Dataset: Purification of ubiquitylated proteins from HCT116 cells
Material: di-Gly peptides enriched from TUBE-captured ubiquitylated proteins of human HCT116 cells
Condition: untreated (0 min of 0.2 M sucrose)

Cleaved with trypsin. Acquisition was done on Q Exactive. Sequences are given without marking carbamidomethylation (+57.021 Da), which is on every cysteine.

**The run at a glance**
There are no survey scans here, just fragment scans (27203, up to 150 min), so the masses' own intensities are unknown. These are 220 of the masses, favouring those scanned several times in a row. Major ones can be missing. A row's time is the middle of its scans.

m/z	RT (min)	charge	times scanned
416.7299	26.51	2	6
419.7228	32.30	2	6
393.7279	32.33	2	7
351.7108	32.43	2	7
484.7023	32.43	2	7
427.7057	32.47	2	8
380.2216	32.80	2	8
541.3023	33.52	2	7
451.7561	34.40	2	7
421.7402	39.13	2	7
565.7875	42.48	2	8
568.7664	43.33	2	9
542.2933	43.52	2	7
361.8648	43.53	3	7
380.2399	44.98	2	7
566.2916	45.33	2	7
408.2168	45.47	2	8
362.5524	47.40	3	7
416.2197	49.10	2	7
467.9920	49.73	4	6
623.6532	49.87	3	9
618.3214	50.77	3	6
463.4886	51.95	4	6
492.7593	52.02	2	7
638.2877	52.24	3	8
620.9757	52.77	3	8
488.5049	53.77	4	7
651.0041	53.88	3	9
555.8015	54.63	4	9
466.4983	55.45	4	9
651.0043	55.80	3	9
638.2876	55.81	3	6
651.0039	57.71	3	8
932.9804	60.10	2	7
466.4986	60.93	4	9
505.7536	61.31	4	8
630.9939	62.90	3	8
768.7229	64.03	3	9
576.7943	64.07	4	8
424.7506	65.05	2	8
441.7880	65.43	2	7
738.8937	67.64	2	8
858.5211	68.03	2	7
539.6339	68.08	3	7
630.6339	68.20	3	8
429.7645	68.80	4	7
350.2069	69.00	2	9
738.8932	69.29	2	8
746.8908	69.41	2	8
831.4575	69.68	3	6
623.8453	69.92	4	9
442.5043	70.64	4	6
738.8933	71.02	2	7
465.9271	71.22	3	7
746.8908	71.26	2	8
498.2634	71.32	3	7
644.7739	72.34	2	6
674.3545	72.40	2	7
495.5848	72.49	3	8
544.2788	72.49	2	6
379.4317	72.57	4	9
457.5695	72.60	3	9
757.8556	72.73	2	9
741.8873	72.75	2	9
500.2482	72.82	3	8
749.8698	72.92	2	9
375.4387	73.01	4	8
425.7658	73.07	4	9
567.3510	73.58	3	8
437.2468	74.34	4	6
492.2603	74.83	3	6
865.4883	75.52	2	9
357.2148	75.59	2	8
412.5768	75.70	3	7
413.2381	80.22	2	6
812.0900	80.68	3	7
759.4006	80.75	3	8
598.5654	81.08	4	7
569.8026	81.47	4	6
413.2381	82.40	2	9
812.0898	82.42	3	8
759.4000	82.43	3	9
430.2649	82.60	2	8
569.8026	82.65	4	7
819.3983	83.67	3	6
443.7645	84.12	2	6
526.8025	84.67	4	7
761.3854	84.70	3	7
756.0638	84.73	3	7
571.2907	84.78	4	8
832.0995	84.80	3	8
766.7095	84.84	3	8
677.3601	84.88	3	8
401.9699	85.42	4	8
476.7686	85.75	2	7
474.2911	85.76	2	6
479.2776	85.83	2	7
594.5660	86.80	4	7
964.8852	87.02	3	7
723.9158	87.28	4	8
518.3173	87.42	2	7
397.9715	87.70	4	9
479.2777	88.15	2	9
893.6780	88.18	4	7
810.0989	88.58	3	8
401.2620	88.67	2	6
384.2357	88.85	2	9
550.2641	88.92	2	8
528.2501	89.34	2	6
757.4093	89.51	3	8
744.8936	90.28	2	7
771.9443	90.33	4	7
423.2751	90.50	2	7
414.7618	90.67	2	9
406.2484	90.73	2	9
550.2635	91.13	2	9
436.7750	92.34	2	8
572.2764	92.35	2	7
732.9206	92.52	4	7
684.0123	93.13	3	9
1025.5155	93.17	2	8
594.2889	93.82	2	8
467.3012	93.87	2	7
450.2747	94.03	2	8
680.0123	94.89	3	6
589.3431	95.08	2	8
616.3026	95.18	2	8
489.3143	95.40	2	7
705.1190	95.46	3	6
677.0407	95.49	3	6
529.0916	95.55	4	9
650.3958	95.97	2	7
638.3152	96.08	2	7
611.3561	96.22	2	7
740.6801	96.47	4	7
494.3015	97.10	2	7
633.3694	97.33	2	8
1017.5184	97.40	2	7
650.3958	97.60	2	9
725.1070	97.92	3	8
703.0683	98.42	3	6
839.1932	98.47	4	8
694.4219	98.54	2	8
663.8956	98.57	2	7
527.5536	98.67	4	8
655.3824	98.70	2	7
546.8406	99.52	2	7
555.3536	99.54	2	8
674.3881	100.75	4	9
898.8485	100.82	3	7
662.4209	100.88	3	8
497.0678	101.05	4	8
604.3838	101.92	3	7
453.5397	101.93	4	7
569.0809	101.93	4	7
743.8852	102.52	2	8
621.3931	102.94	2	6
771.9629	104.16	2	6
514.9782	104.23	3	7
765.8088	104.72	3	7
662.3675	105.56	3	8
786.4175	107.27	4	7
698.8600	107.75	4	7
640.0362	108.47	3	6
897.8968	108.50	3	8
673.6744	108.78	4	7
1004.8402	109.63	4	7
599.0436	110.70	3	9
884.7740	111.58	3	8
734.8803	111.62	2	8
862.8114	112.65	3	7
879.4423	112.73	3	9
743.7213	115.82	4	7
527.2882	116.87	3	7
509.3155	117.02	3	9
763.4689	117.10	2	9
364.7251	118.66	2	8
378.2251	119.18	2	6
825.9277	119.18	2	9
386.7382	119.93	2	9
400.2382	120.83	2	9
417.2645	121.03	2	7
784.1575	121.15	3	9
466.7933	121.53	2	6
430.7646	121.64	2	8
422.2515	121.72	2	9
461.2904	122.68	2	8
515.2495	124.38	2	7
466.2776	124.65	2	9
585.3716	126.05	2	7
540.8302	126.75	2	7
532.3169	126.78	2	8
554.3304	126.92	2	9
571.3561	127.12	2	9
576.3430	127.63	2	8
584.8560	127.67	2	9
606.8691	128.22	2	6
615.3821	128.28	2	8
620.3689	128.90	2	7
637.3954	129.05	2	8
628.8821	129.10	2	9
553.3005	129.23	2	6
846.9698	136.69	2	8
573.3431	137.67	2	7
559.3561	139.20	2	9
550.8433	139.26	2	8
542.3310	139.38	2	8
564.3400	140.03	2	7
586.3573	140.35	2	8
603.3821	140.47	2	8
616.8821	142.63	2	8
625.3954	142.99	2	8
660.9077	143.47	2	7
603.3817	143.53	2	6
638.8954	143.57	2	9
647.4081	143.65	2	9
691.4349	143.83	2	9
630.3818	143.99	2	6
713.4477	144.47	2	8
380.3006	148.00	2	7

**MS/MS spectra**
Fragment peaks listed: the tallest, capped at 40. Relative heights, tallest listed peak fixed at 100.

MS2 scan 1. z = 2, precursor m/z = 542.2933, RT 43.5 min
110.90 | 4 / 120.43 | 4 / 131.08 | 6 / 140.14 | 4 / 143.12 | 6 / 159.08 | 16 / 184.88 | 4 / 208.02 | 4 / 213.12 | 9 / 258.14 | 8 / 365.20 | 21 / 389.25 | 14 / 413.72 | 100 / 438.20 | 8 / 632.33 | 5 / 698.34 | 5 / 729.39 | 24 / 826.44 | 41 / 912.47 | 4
Fragment ions:
m/z 413.72: y7^2
m/z 826.44: y7
m/z 729.39: y6
m/z 365.20: y6^2
m/z 159.08: b2
m/z 389.25: y2
m/z 438.20: int PPGAD
m/z 258.14: b3
m/z 131.08: a2
m/z 632.33: y5
Top candidate: SAVPPGADK[GG]K
Posterior probability: 90%
Could also be: SAVPPGADKK[GG], probability 10%

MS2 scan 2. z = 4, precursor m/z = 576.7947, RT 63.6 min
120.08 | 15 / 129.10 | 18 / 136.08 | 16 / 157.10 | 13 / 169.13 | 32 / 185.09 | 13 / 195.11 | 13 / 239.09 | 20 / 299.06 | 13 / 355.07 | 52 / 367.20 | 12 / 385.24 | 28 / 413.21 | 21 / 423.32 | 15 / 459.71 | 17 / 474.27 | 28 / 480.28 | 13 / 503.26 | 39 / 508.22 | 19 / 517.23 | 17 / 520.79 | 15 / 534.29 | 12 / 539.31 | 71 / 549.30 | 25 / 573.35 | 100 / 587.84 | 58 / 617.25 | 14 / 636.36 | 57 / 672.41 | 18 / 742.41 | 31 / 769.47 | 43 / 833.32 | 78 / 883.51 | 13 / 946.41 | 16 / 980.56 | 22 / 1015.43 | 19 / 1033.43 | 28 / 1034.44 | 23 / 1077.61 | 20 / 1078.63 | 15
Fragment ions:
m/z 573.35: y4
m/z 833.32: b7
m/z 539.31: y9^2
m/z 587.84: y10^2
m/z 636.36: y11^2
m/z 769.47: y6
m/z 503.26: int PPPPN
m/z 385.24: y6^2
m/z 1033.43: b9
m/z 474.27: y3
m/z 980.56: y8
m/z 1077.61: y9
m/z 508.22: b9-H2O^2
m/z 1015.43: b9-H2O
m/z 672.41: y5
m/z 517.23: b9^2
m/z 946.41: b8
m/z 195.11: int PP
m/z 185.09: int SP
m/z 157.10: int SP-CO
m/z 883.51: y7
m/z 534.29: y14^3
Top candidate: TDSREDEISPPPPNPVVK[GG]GR
Posterior probability: 99%
Could also be: none

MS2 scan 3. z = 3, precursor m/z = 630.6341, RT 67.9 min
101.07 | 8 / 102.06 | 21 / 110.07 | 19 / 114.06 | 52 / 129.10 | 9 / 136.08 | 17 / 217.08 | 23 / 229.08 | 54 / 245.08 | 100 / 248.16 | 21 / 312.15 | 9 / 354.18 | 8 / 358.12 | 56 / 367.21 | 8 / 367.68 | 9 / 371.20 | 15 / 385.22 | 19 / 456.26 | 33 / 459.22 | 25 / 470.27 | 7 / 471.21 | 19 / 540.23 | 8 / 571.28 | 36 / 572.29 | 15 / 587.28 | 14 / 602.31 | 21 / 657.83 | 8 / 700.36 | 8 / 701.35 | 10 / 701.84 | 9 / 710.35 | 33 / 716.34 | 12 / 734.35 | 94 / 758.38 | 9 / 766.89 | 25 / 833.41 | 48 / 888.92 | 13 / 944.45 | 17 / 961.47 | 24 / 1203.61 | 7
Fragment ions:
m/z 245.08: int DE
m/z 734.35: y6
m/z 358.12: b3
m/z 229.08: b2
m/z 114.06: b1
m/z 833.41: y7
m/z 571.28: y5
m/z 456.26: y4
m/z 710.35: y11^2
m/z 766.89: y12^2
m/z 459.22: int SEK[GG]
m/z 961.47: y8
m/z 217.08: int SE
m/z 248.16: y2
m/z 102.06: immonium E
m/z 602.31: y9^2
m/z 471.21: b4
m/z 385.22: y3
m/z 110.07: immonium H
m/z 944.45: y8-NH3
m/z 136.08: immonium Y
m/z 371.20: int K[GG]Q
m/z 587.28: int SEK[GG]Q
m/z 888.92: y14^2
m/z 716.34: y6-H2O
m/z 701.35: y11-H2O^2
m/z 701.84: y11-NH3^2
m/z 758.38: y12-NH3^2
m/z 367.68: y6^2
m/z 129.10: y1-H2O
m/z 367.21: y3-H2O
m/z 657.83: y10-H2O^2
m/z 540.23: b5-H2O
m/z 101.07: immonium Q
m/z 470.27: int K[GG]QV
m/z 1203.61: y9
Top candidate: [Acetyl]-ADELSEK[GG]QVYDAHTK
Posterior probability: 99%
Could also be: none

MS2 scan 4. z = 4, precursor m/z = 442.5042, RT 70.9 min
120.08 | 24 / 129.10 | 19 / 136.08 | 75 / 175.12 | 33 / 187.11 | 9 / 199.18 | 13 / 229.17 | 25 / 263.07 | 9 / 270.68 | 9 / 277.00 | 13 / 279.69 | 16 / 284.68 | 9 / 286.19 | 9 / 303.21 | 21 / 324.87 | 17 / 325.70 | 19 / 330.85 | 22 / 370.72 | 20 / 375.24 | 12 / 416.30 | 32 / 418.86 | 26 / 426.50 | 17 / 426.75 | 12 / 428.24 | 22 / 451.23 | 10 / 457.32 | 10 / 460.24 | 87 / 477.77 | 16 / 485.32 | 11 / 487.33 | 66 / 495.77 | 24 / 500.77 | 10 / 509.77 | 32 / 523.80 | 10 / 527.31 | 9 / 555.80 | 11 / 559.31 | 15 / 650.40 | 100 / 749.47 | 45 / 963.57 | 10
Fragment ions:
m/z 650.40: y5
m/z 460.24: b8^2
m/z 136.08: immonium Y
m/z 487.33: y4
m/z 749.47: y6
m/z 175.12: y1
m/z 509.77: b9^2
m/z 416.30: y3
m/z 428.24: y11^3
m/z 303.21: y2
m/z 325.70: y5^2
m/z 426.50: precursor-CH4SO^4
m/z 559.31: b10^2
m/z 426.75: precursor-CH4SO^4 iso1
m/z 375.24: y6^2
m/z 555.80: y9^2
m/z 485.32: b4
m/z 963.57: y8
m/z 500.77: b9-H2O^2
m/z 457.32: a4
m/z 523.80: y9-CH4SO^2
m/z 263.07: int M[Oxidation]D
m/z 286.19: y2-NH3
m/z 284.68: b5-H2O^2
Top candidate: RKTVTAM[Oxidation]DVVYALKR
Posterior probability: 99%
Could also be: none

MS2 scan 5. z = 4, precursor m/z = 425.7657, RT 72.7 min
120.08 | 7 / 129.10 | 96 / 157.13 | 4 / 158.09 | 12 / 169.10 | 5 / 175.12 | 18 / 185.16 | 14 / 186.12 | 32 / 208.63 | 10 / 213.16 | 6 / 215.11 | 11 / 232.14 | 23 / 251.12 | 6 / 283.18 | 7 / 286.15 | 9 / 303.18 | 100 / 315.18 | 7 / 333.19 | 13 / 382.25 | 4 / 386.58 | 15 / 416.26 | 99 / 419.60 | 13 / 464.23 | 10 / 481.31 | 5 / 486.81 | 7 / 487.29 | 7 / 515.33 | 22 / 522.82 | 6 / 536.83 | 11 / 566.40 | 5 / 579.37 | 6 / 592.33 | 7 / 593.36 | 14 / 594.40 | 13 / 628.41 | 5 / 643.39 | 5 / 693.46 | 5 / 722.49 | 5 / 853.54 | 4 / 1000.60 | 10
Fragment ions:
m/z 303.18: y3
m/z 416.26: y4
m/z 186.12: b2
m/z 232.14: y2
m/z 515.33: y5
m/z 175.12: y1
m/z 185.16: int VL-CO
m/z 593.36: b11^2
m/z 333.19: b3
m/z 594.40: int PGKVVL
m/z 158.09: y1-NH3
m/z 215.11: y2-NH3
m/z 536.83: b10^2
m/z 208.63: y4^2
m/z 464.23: b4
m/z 286.15: y3-NH3
m/z 283.18: int KPG
m/z 315.18: b3-H2O
m/z 120.08: immonium F
m/z 592.33: b5
m/z 213.16: int VL
m/z 169.10: b2-NH3
m/z 628.41: y6
m/z 481.31: int PGKVV
m/z 382.25: int PGKV
Top candidate: GKFMKPGKVVLVLAGR
Posterior probability: 99%
Could also be: none

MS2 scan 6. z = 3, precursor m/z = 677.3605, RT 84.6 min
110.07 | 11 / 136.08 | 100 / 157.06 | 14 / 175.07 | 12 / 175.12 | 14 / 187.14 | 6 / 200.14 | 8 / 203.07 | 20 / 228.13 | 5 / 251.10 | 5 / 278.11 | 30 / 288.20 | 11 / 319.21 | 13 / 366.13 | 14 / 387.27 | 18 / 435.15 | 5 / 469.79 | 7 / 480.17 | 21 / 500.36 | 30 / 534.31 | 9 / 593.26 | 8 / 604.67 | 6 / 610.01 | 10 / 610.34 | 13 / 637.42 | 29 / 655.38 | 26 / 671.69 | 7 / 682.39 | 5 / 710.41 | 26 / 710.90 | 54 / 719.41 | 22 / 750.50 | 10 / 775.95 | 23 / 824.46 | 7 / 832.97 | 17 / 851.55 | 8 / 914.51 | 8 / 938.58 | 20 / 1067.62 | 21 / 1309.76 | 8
Fragment ions:
m/z 136.08: immonium Y
m/z 710.90: y11-NH3^2
m/z 500.36: y4
m/z 278.11: int YN
m/z 637.42: y5
m/z 655.38: y10^2
m/z 710.41: y11-H2O^2
m/z 775.95: y12^2
m/z 719.41: y11^2
m/z 1067.62: y9
m/z 480.17: b4
m/z 203.07: b2
m/z 938.58: y8
m/z 387.27: y3
m/z 832.97: y13^2
m/z 366.13: b3
m/z 175.12: y1
m/z 319.21: y5^2
m/z 610.34: y14^3 iso1
m/z 175.07: a2
m/z 110.07: immonium H
m/z 288.20: y2
m/z 610.01: y14^3
m/z 750.50: y6
m/z 534.31: y9^2
m/z 593.26: b5
m/z 851.55: y7
m/z 200.14: int NI-CO
m/z 1309.76: y10
m/z 914.51: y14^2
m/z 469.79: y8^2
m/z 824.46: y13-NH3^2
m/z 671.69: precursor-NH3^3
m/z 228.13: int NI
Top candidate: SDYNIQK[GG]ESTLHLVLR
Posterior probability: 99%
Could also be: none

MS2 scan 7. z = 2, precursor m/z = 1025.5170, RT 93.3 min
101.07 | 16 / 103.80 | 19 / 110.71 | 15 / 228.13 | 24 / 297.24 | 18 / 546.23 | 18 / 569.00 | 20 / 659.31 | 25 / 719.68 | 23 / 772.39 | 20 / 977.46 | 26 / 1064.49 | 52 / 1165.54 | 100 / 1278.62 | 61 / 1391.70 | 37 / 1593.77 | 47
Fragment ions:
m/z 1165.54: y11
m/z 1278.62: y12
m/z 1064.49: y10
m/z 1593.77: y14
m/z 1391.70: y13
m/z 977.46: y9
m/z 659.31: b5
m/z 228.13: b2
m/z 772.39: b6
m/z 101.07: immonium Q
Top candidate: INTQW[Oxidation]LLTSGTTEANAWK
Posterior probability: 40%
Could also be: none

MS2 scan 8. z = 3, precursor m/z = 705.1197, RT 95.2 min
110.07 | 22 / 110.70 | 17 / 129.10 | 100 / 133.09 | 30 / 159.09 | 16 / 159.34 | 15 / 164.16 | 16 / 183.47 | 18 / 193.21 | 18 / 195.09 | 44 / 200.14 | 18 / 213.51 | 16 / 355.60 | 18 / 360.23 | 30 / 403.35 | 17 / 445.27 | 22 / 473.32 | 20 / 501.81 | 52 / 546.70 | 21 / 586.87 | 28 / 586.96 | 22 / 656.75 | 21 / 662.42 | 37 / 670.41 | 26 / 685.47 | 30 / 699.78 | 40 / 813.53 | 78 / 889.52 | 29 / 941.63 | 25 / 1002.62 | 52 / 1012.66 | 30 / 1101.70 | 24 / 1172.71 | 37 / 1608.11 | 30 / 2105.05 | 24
Fragment ions:
m/z 129.10: y1-H2O
m/z 813.53: y7
m/z 501.81: b10^2
m/z 1002.62: b10
m/z 195.09: b2
m/z 1172.71: b12
m/z 360.23: y3
m/z 685.47: y6
m/z 1012.66: y9
m/z 889.52: b9
m/z 586.87: b12^2
m/z 941.63: y8
m/z 1101.70: b11
m/z 445.27: b9^2
m/z 110.07: immonium H
m/z 473.32: y4
m/z 200.14: int AK
Top candidate: GHLLGRLAAIVAKQVLLGRK
Posterior probability: 90%
Could also be: none

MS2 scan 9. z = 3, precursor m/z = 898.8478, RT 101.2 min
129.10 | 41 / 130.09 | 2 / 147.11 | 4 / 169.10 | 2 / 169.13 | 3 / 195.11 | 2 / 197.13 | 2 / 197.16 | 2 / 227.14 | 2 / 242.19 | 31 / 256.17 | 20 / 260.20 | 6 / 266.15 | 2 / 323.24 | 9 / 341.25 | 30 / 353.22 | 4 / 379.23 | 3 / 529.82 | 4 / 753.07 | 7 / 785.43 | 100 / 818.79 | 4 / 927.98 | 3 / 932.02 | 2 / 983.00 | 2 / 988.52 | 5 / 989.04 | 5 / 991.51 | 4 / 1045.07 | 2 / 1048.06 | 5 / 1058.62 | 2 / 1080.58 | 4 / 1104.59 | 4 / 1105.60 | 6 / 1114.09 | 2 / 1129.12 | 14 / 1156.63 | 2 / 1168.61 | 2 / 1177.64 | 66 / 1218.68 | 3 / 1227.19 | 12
Fragment ions:
m/z 785.43: y14-NH3^2
m/z 1177.64: y21^2
m/z 129.10: y1-H2O
m/z 242.19: b2
m/z 341.25: b3
m/z 1129.12: y20^2
m/z 1227.19: y22^2
m/z 323.24: b3-H2O
m/z 260.20: y2
m/z 988.52: y17^2
m/z 147.11: y1
m/z 1080.58: y19^2
m/z 529.82: y9^2
m/z 379.23: y7-NH3^2
m/z 169.13: int VP-CO
m/z 1218.68: y22-NH3^2
m/z 1045.07: y18^2
m/z 1058.62: y9
m/z 169.10: int PA
m/z 130.09: y1-NH3
m/z 266.15: int PPA
m/z 1156.63: y10-NH3
m/z 195.11: int PP
m/z 197.13: int VP
Top candidate: LKVPPAINQFTQALDRQTATQLLK
Posterior probability: 90%
Could also be: none

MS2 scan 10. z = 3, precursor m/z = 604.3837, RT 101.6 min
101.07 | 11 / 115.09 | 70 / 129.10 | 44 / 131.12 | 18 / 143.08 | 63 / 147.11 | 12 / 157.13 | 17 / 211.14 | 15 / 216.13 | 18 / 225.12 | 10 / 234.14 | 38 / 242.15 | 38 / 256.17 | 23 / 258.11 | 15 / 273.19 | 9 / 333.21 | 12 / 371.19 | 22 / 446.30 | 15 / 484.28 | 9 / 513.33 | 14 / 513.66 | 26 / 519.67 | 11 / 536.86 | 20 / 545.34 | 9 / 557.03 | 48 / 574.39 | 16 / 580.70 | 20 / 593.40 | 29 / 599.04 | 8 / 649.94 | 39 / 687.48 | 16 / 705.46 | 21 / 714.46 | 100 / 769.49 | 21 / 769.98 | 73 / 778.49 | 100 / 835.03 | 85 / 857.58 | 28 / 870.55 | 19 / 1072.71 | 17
Fragment ions:
m/z 714.46: y13^2
m/z 778.49: y14^2
m/z 835.03: y15^2
m/z 769.98: y14-NH3^2
m/z 115.09: a2
m/z 143.08: b2
m/z 557.03: y15^3
m/z 129.10: y1-H2O
m/z 649.94: y12^2
m/z 242.15: int LQ
m/z 234.14: y2
m/z 593.40: y11^2
m/z 857.58: y8
m/z 256.17: b3
m/z 371.19: int LQE
m/z 705.46: y13-H2O^2
m/z 769.49: y14-H2O^2
m/z 536.86: y10^2
m/z 580.70: y16^3
m/z 870.55: y16^2
m/z 216.13: y2-H2O
m/z 1072.71: y10
m/z 574.39: y5
m/z 687.48: y6
m/z 446.30: y4
m/z 258.11: int QE
m/z 333.21: y3
m/z 147.11: y1
m/z 101.07: immonium Q
m/z 484.28: int LQEL
Top candidate: AALQELLSKGLIKLVSK
Posterior probability: 99%
Could also be: none

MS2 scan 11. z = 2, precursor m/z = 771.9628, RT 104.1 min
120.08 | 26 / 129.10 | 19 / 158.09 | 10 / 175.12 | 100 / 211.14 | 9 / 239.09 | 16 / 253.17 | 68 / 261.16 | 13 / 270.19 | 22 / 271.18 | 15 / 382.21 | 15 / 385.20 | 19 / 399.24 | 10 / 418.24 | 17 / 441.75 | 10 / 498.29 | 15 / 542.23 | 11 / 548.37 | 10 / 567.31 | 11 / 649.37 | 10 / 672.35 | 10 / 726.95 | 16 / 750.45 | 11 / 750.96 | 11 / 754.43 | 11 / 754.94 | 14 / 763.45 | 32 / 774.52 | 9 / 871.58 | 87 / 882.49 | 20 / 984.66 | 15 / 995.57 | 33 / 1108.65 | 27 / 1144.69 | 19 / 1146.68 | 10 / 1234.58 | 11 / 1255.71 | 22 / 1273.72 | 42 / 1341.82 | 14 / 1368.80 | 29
Fragment ions:
m/z 175.12: y1
m/z 871.58: y7
m/z 253.17: b2-NH3
m/z 1273.72: y10
m/z 995.57: b8
m/z 763.45: precursor-NH3^2
m/z 1368.80: b11
m/z 1108.65: b9
m/z 120.08: immonium F
m/z 1255.71: b10
m/z 270.19: b2
m/z 882.49: b7
m/z 1144.69: y9
m/z 385.20: b6^2
m/z 418.24: y3-NH3
m/z 984.66: y8
m/z 271.18: y2-NH3
m/z 382.21: b3-NH3
m/z 498.29: b8^2
m/z 261.16: int IF
m/z 542.23: b4-NH3
m/z 399.24: b3
m/z 441.75: b7^2
m/z 158.09: y1-NH3
m/z 672.35: b5
m/z 211.14: int LP
m/z 774.52: y6
Top candidate: LRECLPLIIFLR
Posterior probability: 99%
Could also be: none

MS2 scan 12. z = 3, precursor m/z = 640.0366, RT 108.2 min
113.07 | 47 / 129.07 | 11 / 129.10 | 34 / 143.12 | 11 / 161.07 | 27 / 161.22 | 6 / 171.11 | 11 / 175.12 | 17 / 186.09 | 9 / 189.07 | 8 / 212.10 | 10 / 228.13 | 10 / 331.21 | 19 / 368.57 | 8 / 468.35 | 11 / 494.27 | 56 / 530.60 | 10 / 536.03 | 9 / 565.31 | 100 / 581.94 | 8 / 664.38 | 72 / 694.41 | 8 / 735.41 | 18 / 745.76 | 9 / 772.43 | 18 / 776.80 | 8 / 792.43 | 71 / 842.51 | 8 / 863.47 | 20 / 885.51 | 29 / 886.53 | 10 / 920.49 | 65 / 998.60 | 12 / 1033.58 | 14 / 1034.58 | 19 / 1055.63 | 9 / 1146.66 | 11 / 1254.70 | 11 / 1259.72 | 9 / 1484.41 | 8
Fragment ions:
m/z 565.31: y5
m/z 664.38: y6
m/z 792.43: y8
m/z 920.49: y10
m/z 494.27: y4
m/z 885.51: b9
m/z 161.07: a2
m/z 863.47: y9
m/z 331.21: y3
m/z 735.41: y7
m/z 772.43: b8
m/z 175.12: y1
m/z 1033.58: y11
m/z 998.60: b10
m/z 468.35: int LKLL
m/z 143.12: int LG-CO
m/z 129.07: int GA
m/z 1146.66: y12
m/z 1254.70: b14
m/z 171.11: int LG
m/z 228.13: int GAV
m/z 186.09: int GAG
m/z 1055.63: b11
m/z 189.07: b2
Top candidate: GMGTALKLLLGAGAVAYGVR
Posterior probability: 99%
Could also be: none

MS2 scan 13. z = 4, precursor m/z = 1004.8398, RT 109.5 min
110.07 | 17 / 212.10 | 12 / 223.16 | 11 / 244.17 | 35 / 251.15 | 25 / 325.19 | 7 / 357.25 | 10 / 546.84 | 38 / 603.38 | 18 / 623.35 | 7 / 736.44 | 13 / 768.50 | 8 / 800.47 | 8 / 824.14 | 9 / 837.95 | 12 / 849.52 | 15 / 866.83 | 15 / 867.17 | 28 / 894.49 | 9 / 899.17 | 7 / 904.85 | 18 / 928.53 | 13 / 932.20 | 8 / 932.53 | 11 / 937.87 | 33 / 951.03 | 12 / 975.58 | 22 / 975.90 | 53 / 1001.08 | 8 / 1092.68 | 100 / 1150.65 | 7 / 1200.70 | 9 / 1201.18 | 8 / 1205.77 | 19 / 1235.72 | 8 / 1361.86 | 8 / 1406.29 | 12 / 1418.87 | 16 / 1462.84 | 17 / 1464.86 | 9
Fragment ions:
m/z 1092.68: y10
m/z 546.84: y10^2
m/z 244.17: y2
m/z 937.87: b26^3
m/z 867.17: b23^3 iso1
m/z 251.15: b2
m/z 1205.77: y11
m/z 603.38: y11^2
m/z 904.85: b25^3
m/z 110.07: immonium H
m/z 1462.84: b27^2
m/z 1418.87: y14
m/z 866.83: b23^3
m/z 837.95: b14^2
m/z 951.03: b16^2
m/z 1406.29: b26^2
m/z 212.10: int PN
m/z 223.16: a2
m/z 357.25: y3
m/z 824.14: b22^3
m/z 894.49: b15^2
m/z 768.50: y7
m/z 800.47: b21^3
m/z 1235.72: b22^2
m/z 1361.86: y13
m/z 623.35: int PNIQAV
m/z 325.19: int LPN
Top candidate: HLQLAIRNDEELNKLLGKVTIAQGGVLPNIQAVLLPK
Posterior probability: 90%
Could also be: none

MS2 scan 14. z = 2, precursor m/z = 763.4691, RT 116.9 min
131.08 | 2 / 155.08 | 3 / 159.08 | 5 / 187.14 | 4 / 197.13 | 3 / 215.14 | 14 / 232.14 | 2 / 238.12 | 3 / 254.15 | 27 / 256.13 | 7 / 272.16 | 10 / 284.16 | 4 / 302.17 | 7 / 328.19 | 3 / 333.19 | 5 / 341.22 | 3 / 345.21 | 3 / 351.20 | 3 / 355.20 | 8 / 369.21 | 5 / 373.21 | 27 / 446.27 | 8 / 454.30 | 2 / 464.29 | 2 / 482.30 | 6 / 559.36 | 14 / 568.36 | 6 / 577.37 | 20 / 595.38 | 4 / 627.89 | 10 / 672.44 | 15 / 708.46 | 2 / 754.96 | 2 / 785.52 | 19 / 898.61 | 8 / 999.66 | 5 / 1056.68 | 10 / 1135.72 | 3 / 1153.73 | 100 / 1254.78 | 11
Fragment ions:
m/z 1153.73: y11
m/z 254.15: b3-H2O
m/z 373.21: b4
m/z 577.37: y11^2
m/z 785.52: y7
m/z 672.44: y6
m/z 559.36: y5
m/z 215.14: int IT
m/z 1254.78: y12
m/z 1056.68: y10
m/z 272.16: b3
m/z 627.89: y12^2
m/z 898.61: y8
m/z 355.20: b4-H2O
m/z 446.27: y4
m/z 256.13: int TPG
m/z 302.17: int SIT
m/z 482.30: int PGTIL
m/z 568.36: y11-H2O^2
m/z 369.21: int ITPG
m/z 333.19: y3
m/z 999.66: y9
m/z 159.08: b2
m/z 187.14: int IT-CO
m/z 595.38: int PGTILI
m/z 284.16: int SIT-H2O
m/z 155.08: int PG
m/z 238.12: int TPG-H2O
m/z 345.21: a4
m/z 197.13: int IT-H2O
m/z 1135.72: y11-H2O
m/z 232.14: y2
m/z 131.08: a2
Top candidate: ASITPGTILIILTGR
Posterior probability: 99%
Could also be: none

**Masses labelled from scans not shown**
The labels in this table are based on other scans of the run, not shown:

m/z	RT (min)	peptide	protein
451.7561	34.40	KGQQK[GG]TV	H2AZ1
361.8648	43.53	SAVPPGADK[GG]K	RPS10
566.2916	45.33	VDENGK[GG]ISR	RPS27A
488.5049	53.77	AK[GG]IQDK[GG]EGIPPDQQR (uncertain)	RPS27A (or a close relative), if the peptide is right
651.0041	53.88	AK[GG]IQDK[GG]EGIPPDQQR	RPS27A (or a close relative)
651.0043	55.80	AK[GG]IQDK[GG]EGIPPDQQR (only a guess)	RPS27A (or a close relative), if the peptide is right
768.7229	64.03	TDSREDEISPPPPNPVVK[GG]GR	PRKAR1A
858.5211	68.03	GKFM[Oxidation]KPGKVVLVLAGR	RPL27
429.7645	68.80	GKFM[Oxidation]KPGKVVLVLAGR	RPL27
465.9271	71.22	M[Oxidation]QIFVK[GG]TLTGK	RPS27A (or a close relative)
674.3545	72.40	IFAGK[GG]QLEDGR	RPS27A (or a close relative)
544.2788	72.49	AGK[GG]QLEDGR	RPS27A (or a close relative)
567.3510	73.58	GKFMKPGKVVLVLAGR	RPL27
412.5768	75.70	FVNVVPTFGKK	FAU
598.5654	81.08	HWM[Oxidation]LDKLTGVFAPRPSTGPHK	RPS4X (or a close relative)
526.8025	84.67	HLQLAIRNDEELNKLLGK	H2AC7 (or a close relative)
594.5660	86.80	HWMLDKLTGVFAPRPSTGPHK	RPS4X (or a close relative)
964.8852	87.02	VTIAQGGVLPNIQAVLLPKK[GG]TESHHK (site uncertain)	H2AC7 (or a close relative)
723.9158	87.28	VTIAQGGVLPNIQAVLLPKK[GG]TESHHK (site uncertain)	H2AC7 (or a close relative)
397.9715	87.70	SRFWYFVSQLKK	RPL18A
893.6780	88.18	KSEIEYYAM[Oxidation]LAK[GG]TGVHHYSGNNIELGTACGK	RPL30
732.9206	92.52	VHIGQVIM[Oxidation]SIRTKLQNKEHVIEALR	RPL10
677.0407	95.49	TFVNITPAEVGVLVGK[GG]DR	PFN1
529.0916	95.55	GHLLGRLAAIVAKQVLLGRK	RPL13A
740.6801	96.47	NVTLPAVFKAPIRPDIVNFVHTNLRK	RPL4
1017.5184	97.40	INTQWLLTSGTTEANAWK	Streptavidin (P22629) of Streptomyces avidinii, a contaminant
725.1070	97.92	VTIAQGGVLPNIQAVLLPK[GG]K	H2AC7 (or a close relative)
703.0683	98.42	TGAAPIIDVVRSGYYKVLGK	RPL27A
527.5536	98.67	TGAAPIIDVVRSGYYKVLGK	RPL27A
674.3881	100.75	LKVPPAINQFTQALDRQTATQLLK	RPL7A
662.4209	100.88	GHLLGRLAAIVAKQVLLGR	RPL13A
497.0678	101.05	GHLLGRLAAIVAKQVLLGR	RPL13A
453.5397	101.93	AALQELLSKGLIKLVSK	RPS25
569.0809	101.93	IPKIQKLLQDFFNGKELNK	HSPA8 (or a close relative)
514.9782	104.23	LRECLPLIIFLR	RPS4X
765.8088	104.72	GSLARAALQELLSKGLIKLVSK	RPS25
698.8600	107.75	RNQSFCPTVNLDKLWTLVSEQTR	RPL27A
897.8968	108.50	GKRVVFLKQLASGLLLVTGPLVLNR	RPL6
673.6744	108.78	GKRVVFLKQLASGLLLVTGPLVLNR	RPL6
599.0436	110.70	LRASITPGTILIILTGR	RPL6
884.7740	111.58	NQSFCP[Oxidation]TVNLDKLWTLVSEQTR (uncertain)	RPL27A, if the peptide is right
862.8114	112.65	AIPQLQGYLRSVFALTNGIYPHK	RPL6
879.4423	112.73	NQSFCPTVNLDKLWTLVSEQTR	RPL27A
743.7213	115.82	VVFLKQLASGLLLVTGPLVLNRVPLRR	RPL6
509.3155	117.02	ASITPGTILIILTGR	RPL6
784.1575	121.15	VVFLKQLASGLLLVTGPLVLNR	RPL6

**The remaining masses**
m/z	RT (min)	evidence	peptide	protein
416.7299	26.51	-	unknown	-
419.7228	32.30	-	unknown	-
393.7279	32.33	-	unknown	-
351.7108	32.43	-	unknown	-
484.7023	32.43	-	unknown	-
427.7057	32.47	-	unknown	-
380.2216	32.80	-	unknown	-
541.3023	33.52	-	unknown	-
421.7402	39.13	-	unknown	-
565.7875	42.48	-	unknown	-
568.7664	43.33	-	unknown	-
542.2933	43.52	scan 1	SAVPPGADK[GG]K (site uncertain)	RPS10
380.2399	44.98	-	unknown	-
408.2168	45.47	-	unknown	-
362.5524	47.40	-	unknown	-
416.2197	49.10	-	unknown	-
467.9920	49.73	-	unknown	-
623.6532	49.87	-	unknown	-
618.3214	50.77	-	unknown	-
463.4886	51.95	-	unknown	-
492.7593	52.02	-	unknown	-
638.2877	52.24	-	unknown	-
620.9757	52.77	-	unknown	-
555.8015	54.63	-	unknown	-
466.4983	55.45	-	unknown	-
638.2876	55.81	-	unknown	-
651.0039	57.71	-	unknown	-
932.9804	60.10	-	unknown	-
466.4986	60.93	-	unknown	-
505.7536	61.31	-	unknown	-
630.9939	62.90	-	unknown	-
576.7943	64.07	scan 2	TDSREDEISPPPPNPVVK[GG]GR	PRKAR1A
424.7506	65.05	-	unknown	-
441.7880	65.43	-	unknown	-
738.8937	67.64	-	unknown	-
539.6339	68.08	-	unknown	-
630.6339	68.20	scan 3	[Acetyl]-ADELSEK[GG]QVYDAHTK	CAV1
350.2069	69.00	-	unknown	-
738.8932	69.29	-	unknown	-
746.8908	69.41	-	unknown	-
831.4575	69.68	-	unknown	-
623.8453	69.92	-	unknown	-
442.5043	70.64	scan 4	RKTVTAM[Oxidation]DVVYALKR	H4C1
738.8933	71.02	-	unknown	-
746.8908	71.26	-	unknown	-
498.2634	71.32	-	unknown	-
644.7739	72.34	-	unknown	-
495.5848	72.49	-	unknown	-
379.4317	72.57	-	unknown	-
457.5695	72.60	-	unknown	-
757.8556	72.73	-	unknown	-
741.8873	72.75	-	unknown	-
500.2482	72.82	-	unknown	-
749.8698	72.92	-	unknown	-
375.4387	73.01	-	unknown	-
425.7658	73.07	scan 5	GKFMKPGKVVLVLAGR	RPL27
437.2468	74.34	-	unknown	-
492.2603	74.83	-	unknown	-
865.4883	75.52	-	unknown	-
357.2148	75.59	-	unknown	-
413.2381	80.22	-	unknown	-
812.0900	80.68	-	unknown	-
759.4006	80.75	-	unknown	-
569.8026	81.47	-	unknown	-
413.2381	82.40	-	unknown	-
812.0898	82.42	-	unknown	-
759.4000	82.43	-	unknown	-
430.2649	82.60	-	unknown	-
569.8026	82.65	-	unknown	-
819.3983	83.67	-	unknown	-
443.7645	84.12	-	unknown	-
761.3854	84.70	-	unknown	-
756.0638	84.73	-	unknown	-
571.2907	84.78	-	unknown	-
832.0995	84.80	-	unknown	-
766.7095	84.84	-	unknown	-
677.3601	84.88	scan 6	SDYNIQK[GG]ESTLHLVLR	RPS27A (or a close relative)
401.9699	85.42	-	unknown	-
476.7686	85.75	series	probably an ethoxylated polymer, one of a series 44.026 Da apart in neutral mass	-
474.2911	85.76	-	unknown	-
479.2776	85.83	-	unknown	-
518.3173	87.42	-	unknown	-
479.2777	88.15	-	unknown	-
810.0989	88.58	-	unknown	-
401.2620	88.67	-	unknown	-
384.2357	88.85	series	probably an ethoxylated polymer, one of a series 44.026 Da apart in neutral mass	-
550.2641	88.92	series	probably an ethoxylated polymer, one of a series 44.026 Da apart in neutral mass	-
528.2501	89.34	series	probably an ethoxylated polymer, one of a series 44.026 Da apart in neutral mass	-
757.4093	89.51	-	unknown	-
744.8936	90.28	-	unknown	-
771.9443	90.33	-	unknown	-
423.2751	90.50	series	probably an ethoxylated polymer, one of a series 44.026 Da apart in neutral mass	-
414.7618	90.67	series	probably an ethoxylated polymer, one of a series 44.026 Da apart in neutral mass	-
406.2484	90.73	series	probably an ethoxylated polymer, one of a series 44.026 Da apart in neutral mass	-
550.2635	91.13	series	probably an ethoxylated polymer, one of a series 44.026 Da apart in neutral mass	-
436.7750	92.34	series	probably an ethoxylated polymer, one of a series 44.026 Da apart in neutral mass	-
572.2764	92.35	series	probably an ethoxylated polymer, one of a series 44.026 Da apart in neutral mass	-
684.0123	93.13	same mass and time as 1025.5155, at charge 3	INTQW[Oxidation]LLTSGTTEANAWK (only a guess)	Streptavidin (P22629) of Streptomyces avidinii, a contaminant, if the peptide is right
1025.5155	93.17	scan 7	INTQW[Oxidation]LLTSGTTEANAWK (only a guess)	Streptavidin (P22629) of Streptomyces avidinii, a contaminant, if the peptide is right
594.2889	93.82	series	probably an ethoxylated polymer, one of a series 44.026 Da apart in neutral mass	-
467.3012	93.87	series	probably an ethoxylated polymer, one of a series 44.026 Da apart in neutral mass	-
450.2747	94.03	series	probably an ethoxylated polymer, one of a series 44.026 Da apart in neutral mass	-
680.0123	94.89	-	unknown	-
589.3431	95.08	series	probably an ethoxylated polymer, one of a series 44.026 Da apart in neutral mass	-
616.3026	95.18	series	probably an ethoxylated polymer, one of a series 44.026 Da apart in neutral mass	-
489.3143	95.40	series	probably an ethoxylated polymer, one of a series 44.026 Da apart in neutral mass	-
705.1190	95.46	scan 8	GHLLGRLAAIVAKQVLLGRK	RPL13A
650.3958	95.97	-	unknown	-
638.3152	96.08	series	probably an ethoxylated polymer, one of a series 44.026 Da apart in neutral mass	-
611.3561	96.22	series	probably an ethoxylated polymer, one of a series 44.026 Da apart in neutral mass	-
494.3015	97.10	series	probably an ethoxylated polymer, one of a series 44.026 Da apart in neutral mass	-
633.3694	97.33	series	probably an ethoxylated polymer, one of a series 44.026 Da apart in neutral mass	-
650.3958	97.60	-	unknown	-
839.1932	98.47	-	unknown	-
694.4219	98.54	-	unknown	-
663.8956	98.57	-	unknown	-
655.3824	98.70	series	probably an ethoxylated polymer, one of a series 44.026 Da apart in neutral mass	-
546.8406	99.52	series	probably an ethoxylated polymer, one of a series 44.026 Da apart in neutral mass	-
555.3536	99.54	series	probably an ethoxylated polymer, one of a series 44.026 Da apart in neutral mass	-
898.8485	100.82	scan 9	LKVPPAINQFTQALDRQTATQLLK	RPL7A
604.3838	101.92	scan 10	AALQELLSKGLIKLVSK	RPS25
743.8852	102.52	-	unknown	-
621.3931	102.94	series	probably an ethoxylated polymer, one of a series 44.026 Da apart in neutral mass	-
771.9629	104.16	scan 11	LRECLPLIIFLR	RPS4X
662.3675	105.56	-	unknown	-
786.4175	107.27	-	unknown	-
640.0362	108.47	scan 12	GMGTALKLLLGAGAVAYGVR	PHB2
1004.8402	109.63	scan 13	HLQLAIRNDEELNKLLGKVTIAQGGVLPNIQAVLLPK	H2AC7 (or a close relative)
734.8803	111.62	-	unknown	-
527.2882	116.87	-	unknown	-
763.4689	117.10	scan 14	ASITPGTILIILTGR	RPL6
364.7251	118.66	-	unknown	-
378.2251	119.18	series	probably an ethoxylated polymer, one of a series 44.026 Da apart in neutral mass	-
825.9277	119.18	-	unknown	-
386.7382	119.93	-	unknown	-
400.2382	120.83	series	probably an ethoxylated polymer, one of a series 44.026 Da apart in neutral mass	-
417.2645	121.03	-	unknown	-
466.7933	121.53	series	probably an ethoxylated polymer, one of a series 44.026 Da apart in neutral mass	-
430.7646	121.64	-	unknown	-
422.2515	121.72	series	probably an ethoxylated polymer, one of a series 44.026 Da apart in neutral mass	-
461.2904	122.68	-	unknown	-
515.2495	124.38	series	probably an ethoxylated polymer, one of a series 44.026 Da apart in neutral mass	-
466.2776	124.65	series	probably an ethoxylated polymer, one of a series 44.026 Da apart in neutral mass	-
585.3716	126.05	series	probably an ethoxylated polymer, one of a series 44.026 Da apart in neutral mass	-
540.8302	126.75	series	probably an ethoxylated polymer, one of a series 44.026 Da apart in neutral mass	-
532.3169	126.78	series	probably an ethoxylated polymer, one of a series 44.026 Da apart in neutral mass	-
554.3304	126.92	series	probably an ethoxylated polymer, one of a series 44.026 Da apart in neutral mass	-
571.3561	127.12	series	probably an ethoxylated polymer, one of a series 44.026 Da apart in neutral mass	-
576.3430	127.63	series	probably an ethoxylated polymer, one of a series 44.026 Da apart in neutral mass	-
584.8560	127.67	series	probably an ethoxylated polymer, one of a series 44.026 Da apart in neutral mass	-
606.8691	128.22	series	probably an ethoxylated polymer, one of a series 44.026 Da apart in neutral mass	-
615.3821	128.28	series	probably an ethoxylated polymer, one of a series 44.026 Da apart in neutral mass	-
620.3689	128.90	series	probably an ethoxylated polymer, one of a series 44.026 Da apart in neutral mass	-
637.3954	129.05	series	probably an ethoxylated polymer, one of a series 44.026 Da apart in neutral mass	-
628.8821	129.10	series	probably an ethoxylated polymer, one of a series 44.026 Da apart in neutral mass	-
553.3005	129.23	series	probably an ethoxylated polymer, one of a series 44.026 Da apart in neutral mass	-
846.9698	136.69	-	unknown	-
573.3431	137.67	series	probably an ethoxylated polymer, one of a series 44.026 Da apart in neutral mass	-
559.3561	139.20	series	probably an ethoxylated polymer, one of a series 44.026 Da apart in neutral mass	-
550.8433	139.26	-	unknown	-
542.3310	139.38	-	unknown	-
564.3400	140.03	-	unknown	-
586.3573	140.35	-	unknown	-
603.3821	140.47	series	probably an ethoxylated polymer, one of a series 44.026 Da apart in neutral mass	-
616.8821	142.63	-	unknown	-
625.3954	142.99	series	probably an ethoxylated polymer, one of a series 44.026 Da apart in neutral mass	-
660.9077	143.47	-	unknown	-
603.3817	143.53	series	probably an ethoxylated polymer, one of a series 44.026 Da apart in neutral mass	-
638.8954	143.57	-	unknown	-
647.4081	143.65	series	probably an ethoxylated polymer, one of a series 44.026 Da apart in neutral mass	-
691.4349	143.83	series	probably an ethoxylated polymer, one of a series 44.026 Da apart in neutral mass	-
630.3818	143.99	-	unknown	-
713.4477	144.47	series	probably an ethoxylated polymer, one of a series 44.026 Da apart in neutral mass	-
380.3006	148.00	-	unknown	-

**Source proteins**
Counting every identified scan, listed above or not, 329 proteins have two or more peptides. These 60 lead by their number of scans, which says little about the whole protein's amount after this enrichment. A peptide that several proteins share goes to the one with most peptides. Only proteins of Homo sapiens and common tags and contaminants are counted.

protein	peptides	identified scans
Ubiquitin-ribosomal protein eS31 fusion protein (RPS27A, P62979)	46	2266
Large ribosomal subunit protein eL6 (RPL6, Q02878)	41	194
Large ribosomal subunit protein eL19 (RPL19, P84098)	26	128
Large ribosomal subunit protein uL15 (RPL27A, P46776)	20	122
Large ribosomal subunit protein eL27 (RPL27, P61353)	12	119
Histone H1.2 (H1-2, P16403)	28	86
Large ribosomal subunit protein uL30 (RPL7, P18124)	22	85
Large ribosomal subunit protein eL32 (RPL32, P62910)	15	84
Histone H2B type 1-D (H2BC5, P58876)	17	81
Histone H2A type 1-D (H2AC7, P20671) (or a close relative)	12	79
Large ribosomal subunit protein eL20 (RPL18A, Q02543)	10	76
Large ribosomal subunit protein uL4 (RPL4, P36578)	24	71
Small ribosomal subunit protein eS4, X isoform (RPS4X, P62701)	18	66
Large ribosomal subunit protein eL24 (RPL24, P83731)	20	63
Large ribosomal subunit protein uL13 (RPL13A, P40429)	16	60
Large ribosomal subunit protein uL16 (RPL10, P27635)	14	59
Large ribosomal subunit protein eL8 (RPL7A, P62424)	25	54
Small ribosomal subunit protein eS25 (RPS25, P62851)	11	53
Large ribosomal subunit protein eL18 (RPL18, Q07020)	13	50
Large ribosomal subunit protein eL13 (RPL13, P26373)	19	49
Small ribosomal subunit protein uS3 (RPS3, P23396)	13	49
Streptavidin (P22629, Streptomyces avidinii), a common contaminant	5	42
Large ribosomal subunit protein uL24 (RPL26, P61254)	12	38
Large ribosomal subunit protein uL3 (RPL3, P39023)	13	37
Putative ribosomal protein eL39-like 5 (RPL39P5, Q59GN2) (or a close relative)	3	36
Large ribosomal subunit protein uL23 (RPL23A, P62750)	12	34
Large ribosomal subunit protein eL30 (RPL30, P62888)	11	34
Caveolin-1 (CAV1, Q03135)	7	33
Small ribosomal subunit protein RACK1 (RACK1, P63244)	10	29
Small ribosomal subunit protein eS6 (RPS6, P62753)	9	29
Ubiquitin-like FUBI-ribosomal protein eS30 fusion protein (FAU, P62861)	6	29
Ezrin (EZR, P15311)	13	27
Large ribosomal subunit protein eL36 (RPL36, Q9Y3U8)	5	27
Large ribosomal subunit protein uL6 (RPL9, P32969)	12	26
Large ribosomal subunit protein eL29 (RPL29, P47914)	12	26
Small ribosomal subunit protein eS7 (RPS7, P62081)	7	26
Small ribosomal subunit protein eS10 (RPS10, P46783)	5	26
Small ribosomal subunit protein eS8 (RPS8, P62241)	12	25
Small ribosomal subunit protein uS4 (RPS9, P46781)	10	25
Heat shock protein HSP 90-beta (HSP90AB1, P08238)	9	25
Small ubiquitin-related modifier 2 (SUMO2, P61956)	7	25
Glyceraldehyde-3-phosphate dehydrogenase (GAPDH, P04406)	10	24
Large ribosomal subunit protein eL15 (RPL15, P61313)	8	24
Small ribosomal subunit protein uS13 (RPS18, P62269)	9	23
Small ribosomal subunit protein eS26 (RPS26, P62854)	5	23
Large ribosomal subunit protein uL29 (RPL35, P42766)	11	22
26S proteasome non-ATPase regulatory subunit 2 (PSMD2, Q13200)	10	22
Large ribosomal subunit protein eL28 (RPL28, P46779)	10	22
Elongation factor 1-alpha 1 (EEF1A1, P68104) (or a close relative)	9	22
Heat shock cognate 71 kDa protein (HSPA8, P11142)	9	22
Small ribosomal subunit protein eS17 (RPS17, P08708)	10	21
Small ribosomal subunit protein uS9 (RPS16, P62249)	7	20
Keratin, type II cytoskeletal 1 (KRT1, P04264), a common contaminant	6	20
Small ribosomal subunit protein uS10 (RPS20, P60866)	6	20
Heterogeneous nuclear ribonucleoprotein U (HNRNPU, Q00839)	10	19
Small ribosomal subunit protein uS15 (RPS13, P62277)	8	18
Small ribosomal subunit protein uS12 (RPS23, P62266)	6	18
Large ribosomal subunit protein uL2 (RPL8, P62917)	9	17
GTP-binding nuclear protein Ran (RAN, P62826)	9	17
Large ribosomal subunit protein uL14 (RPL23, P62829)	9	17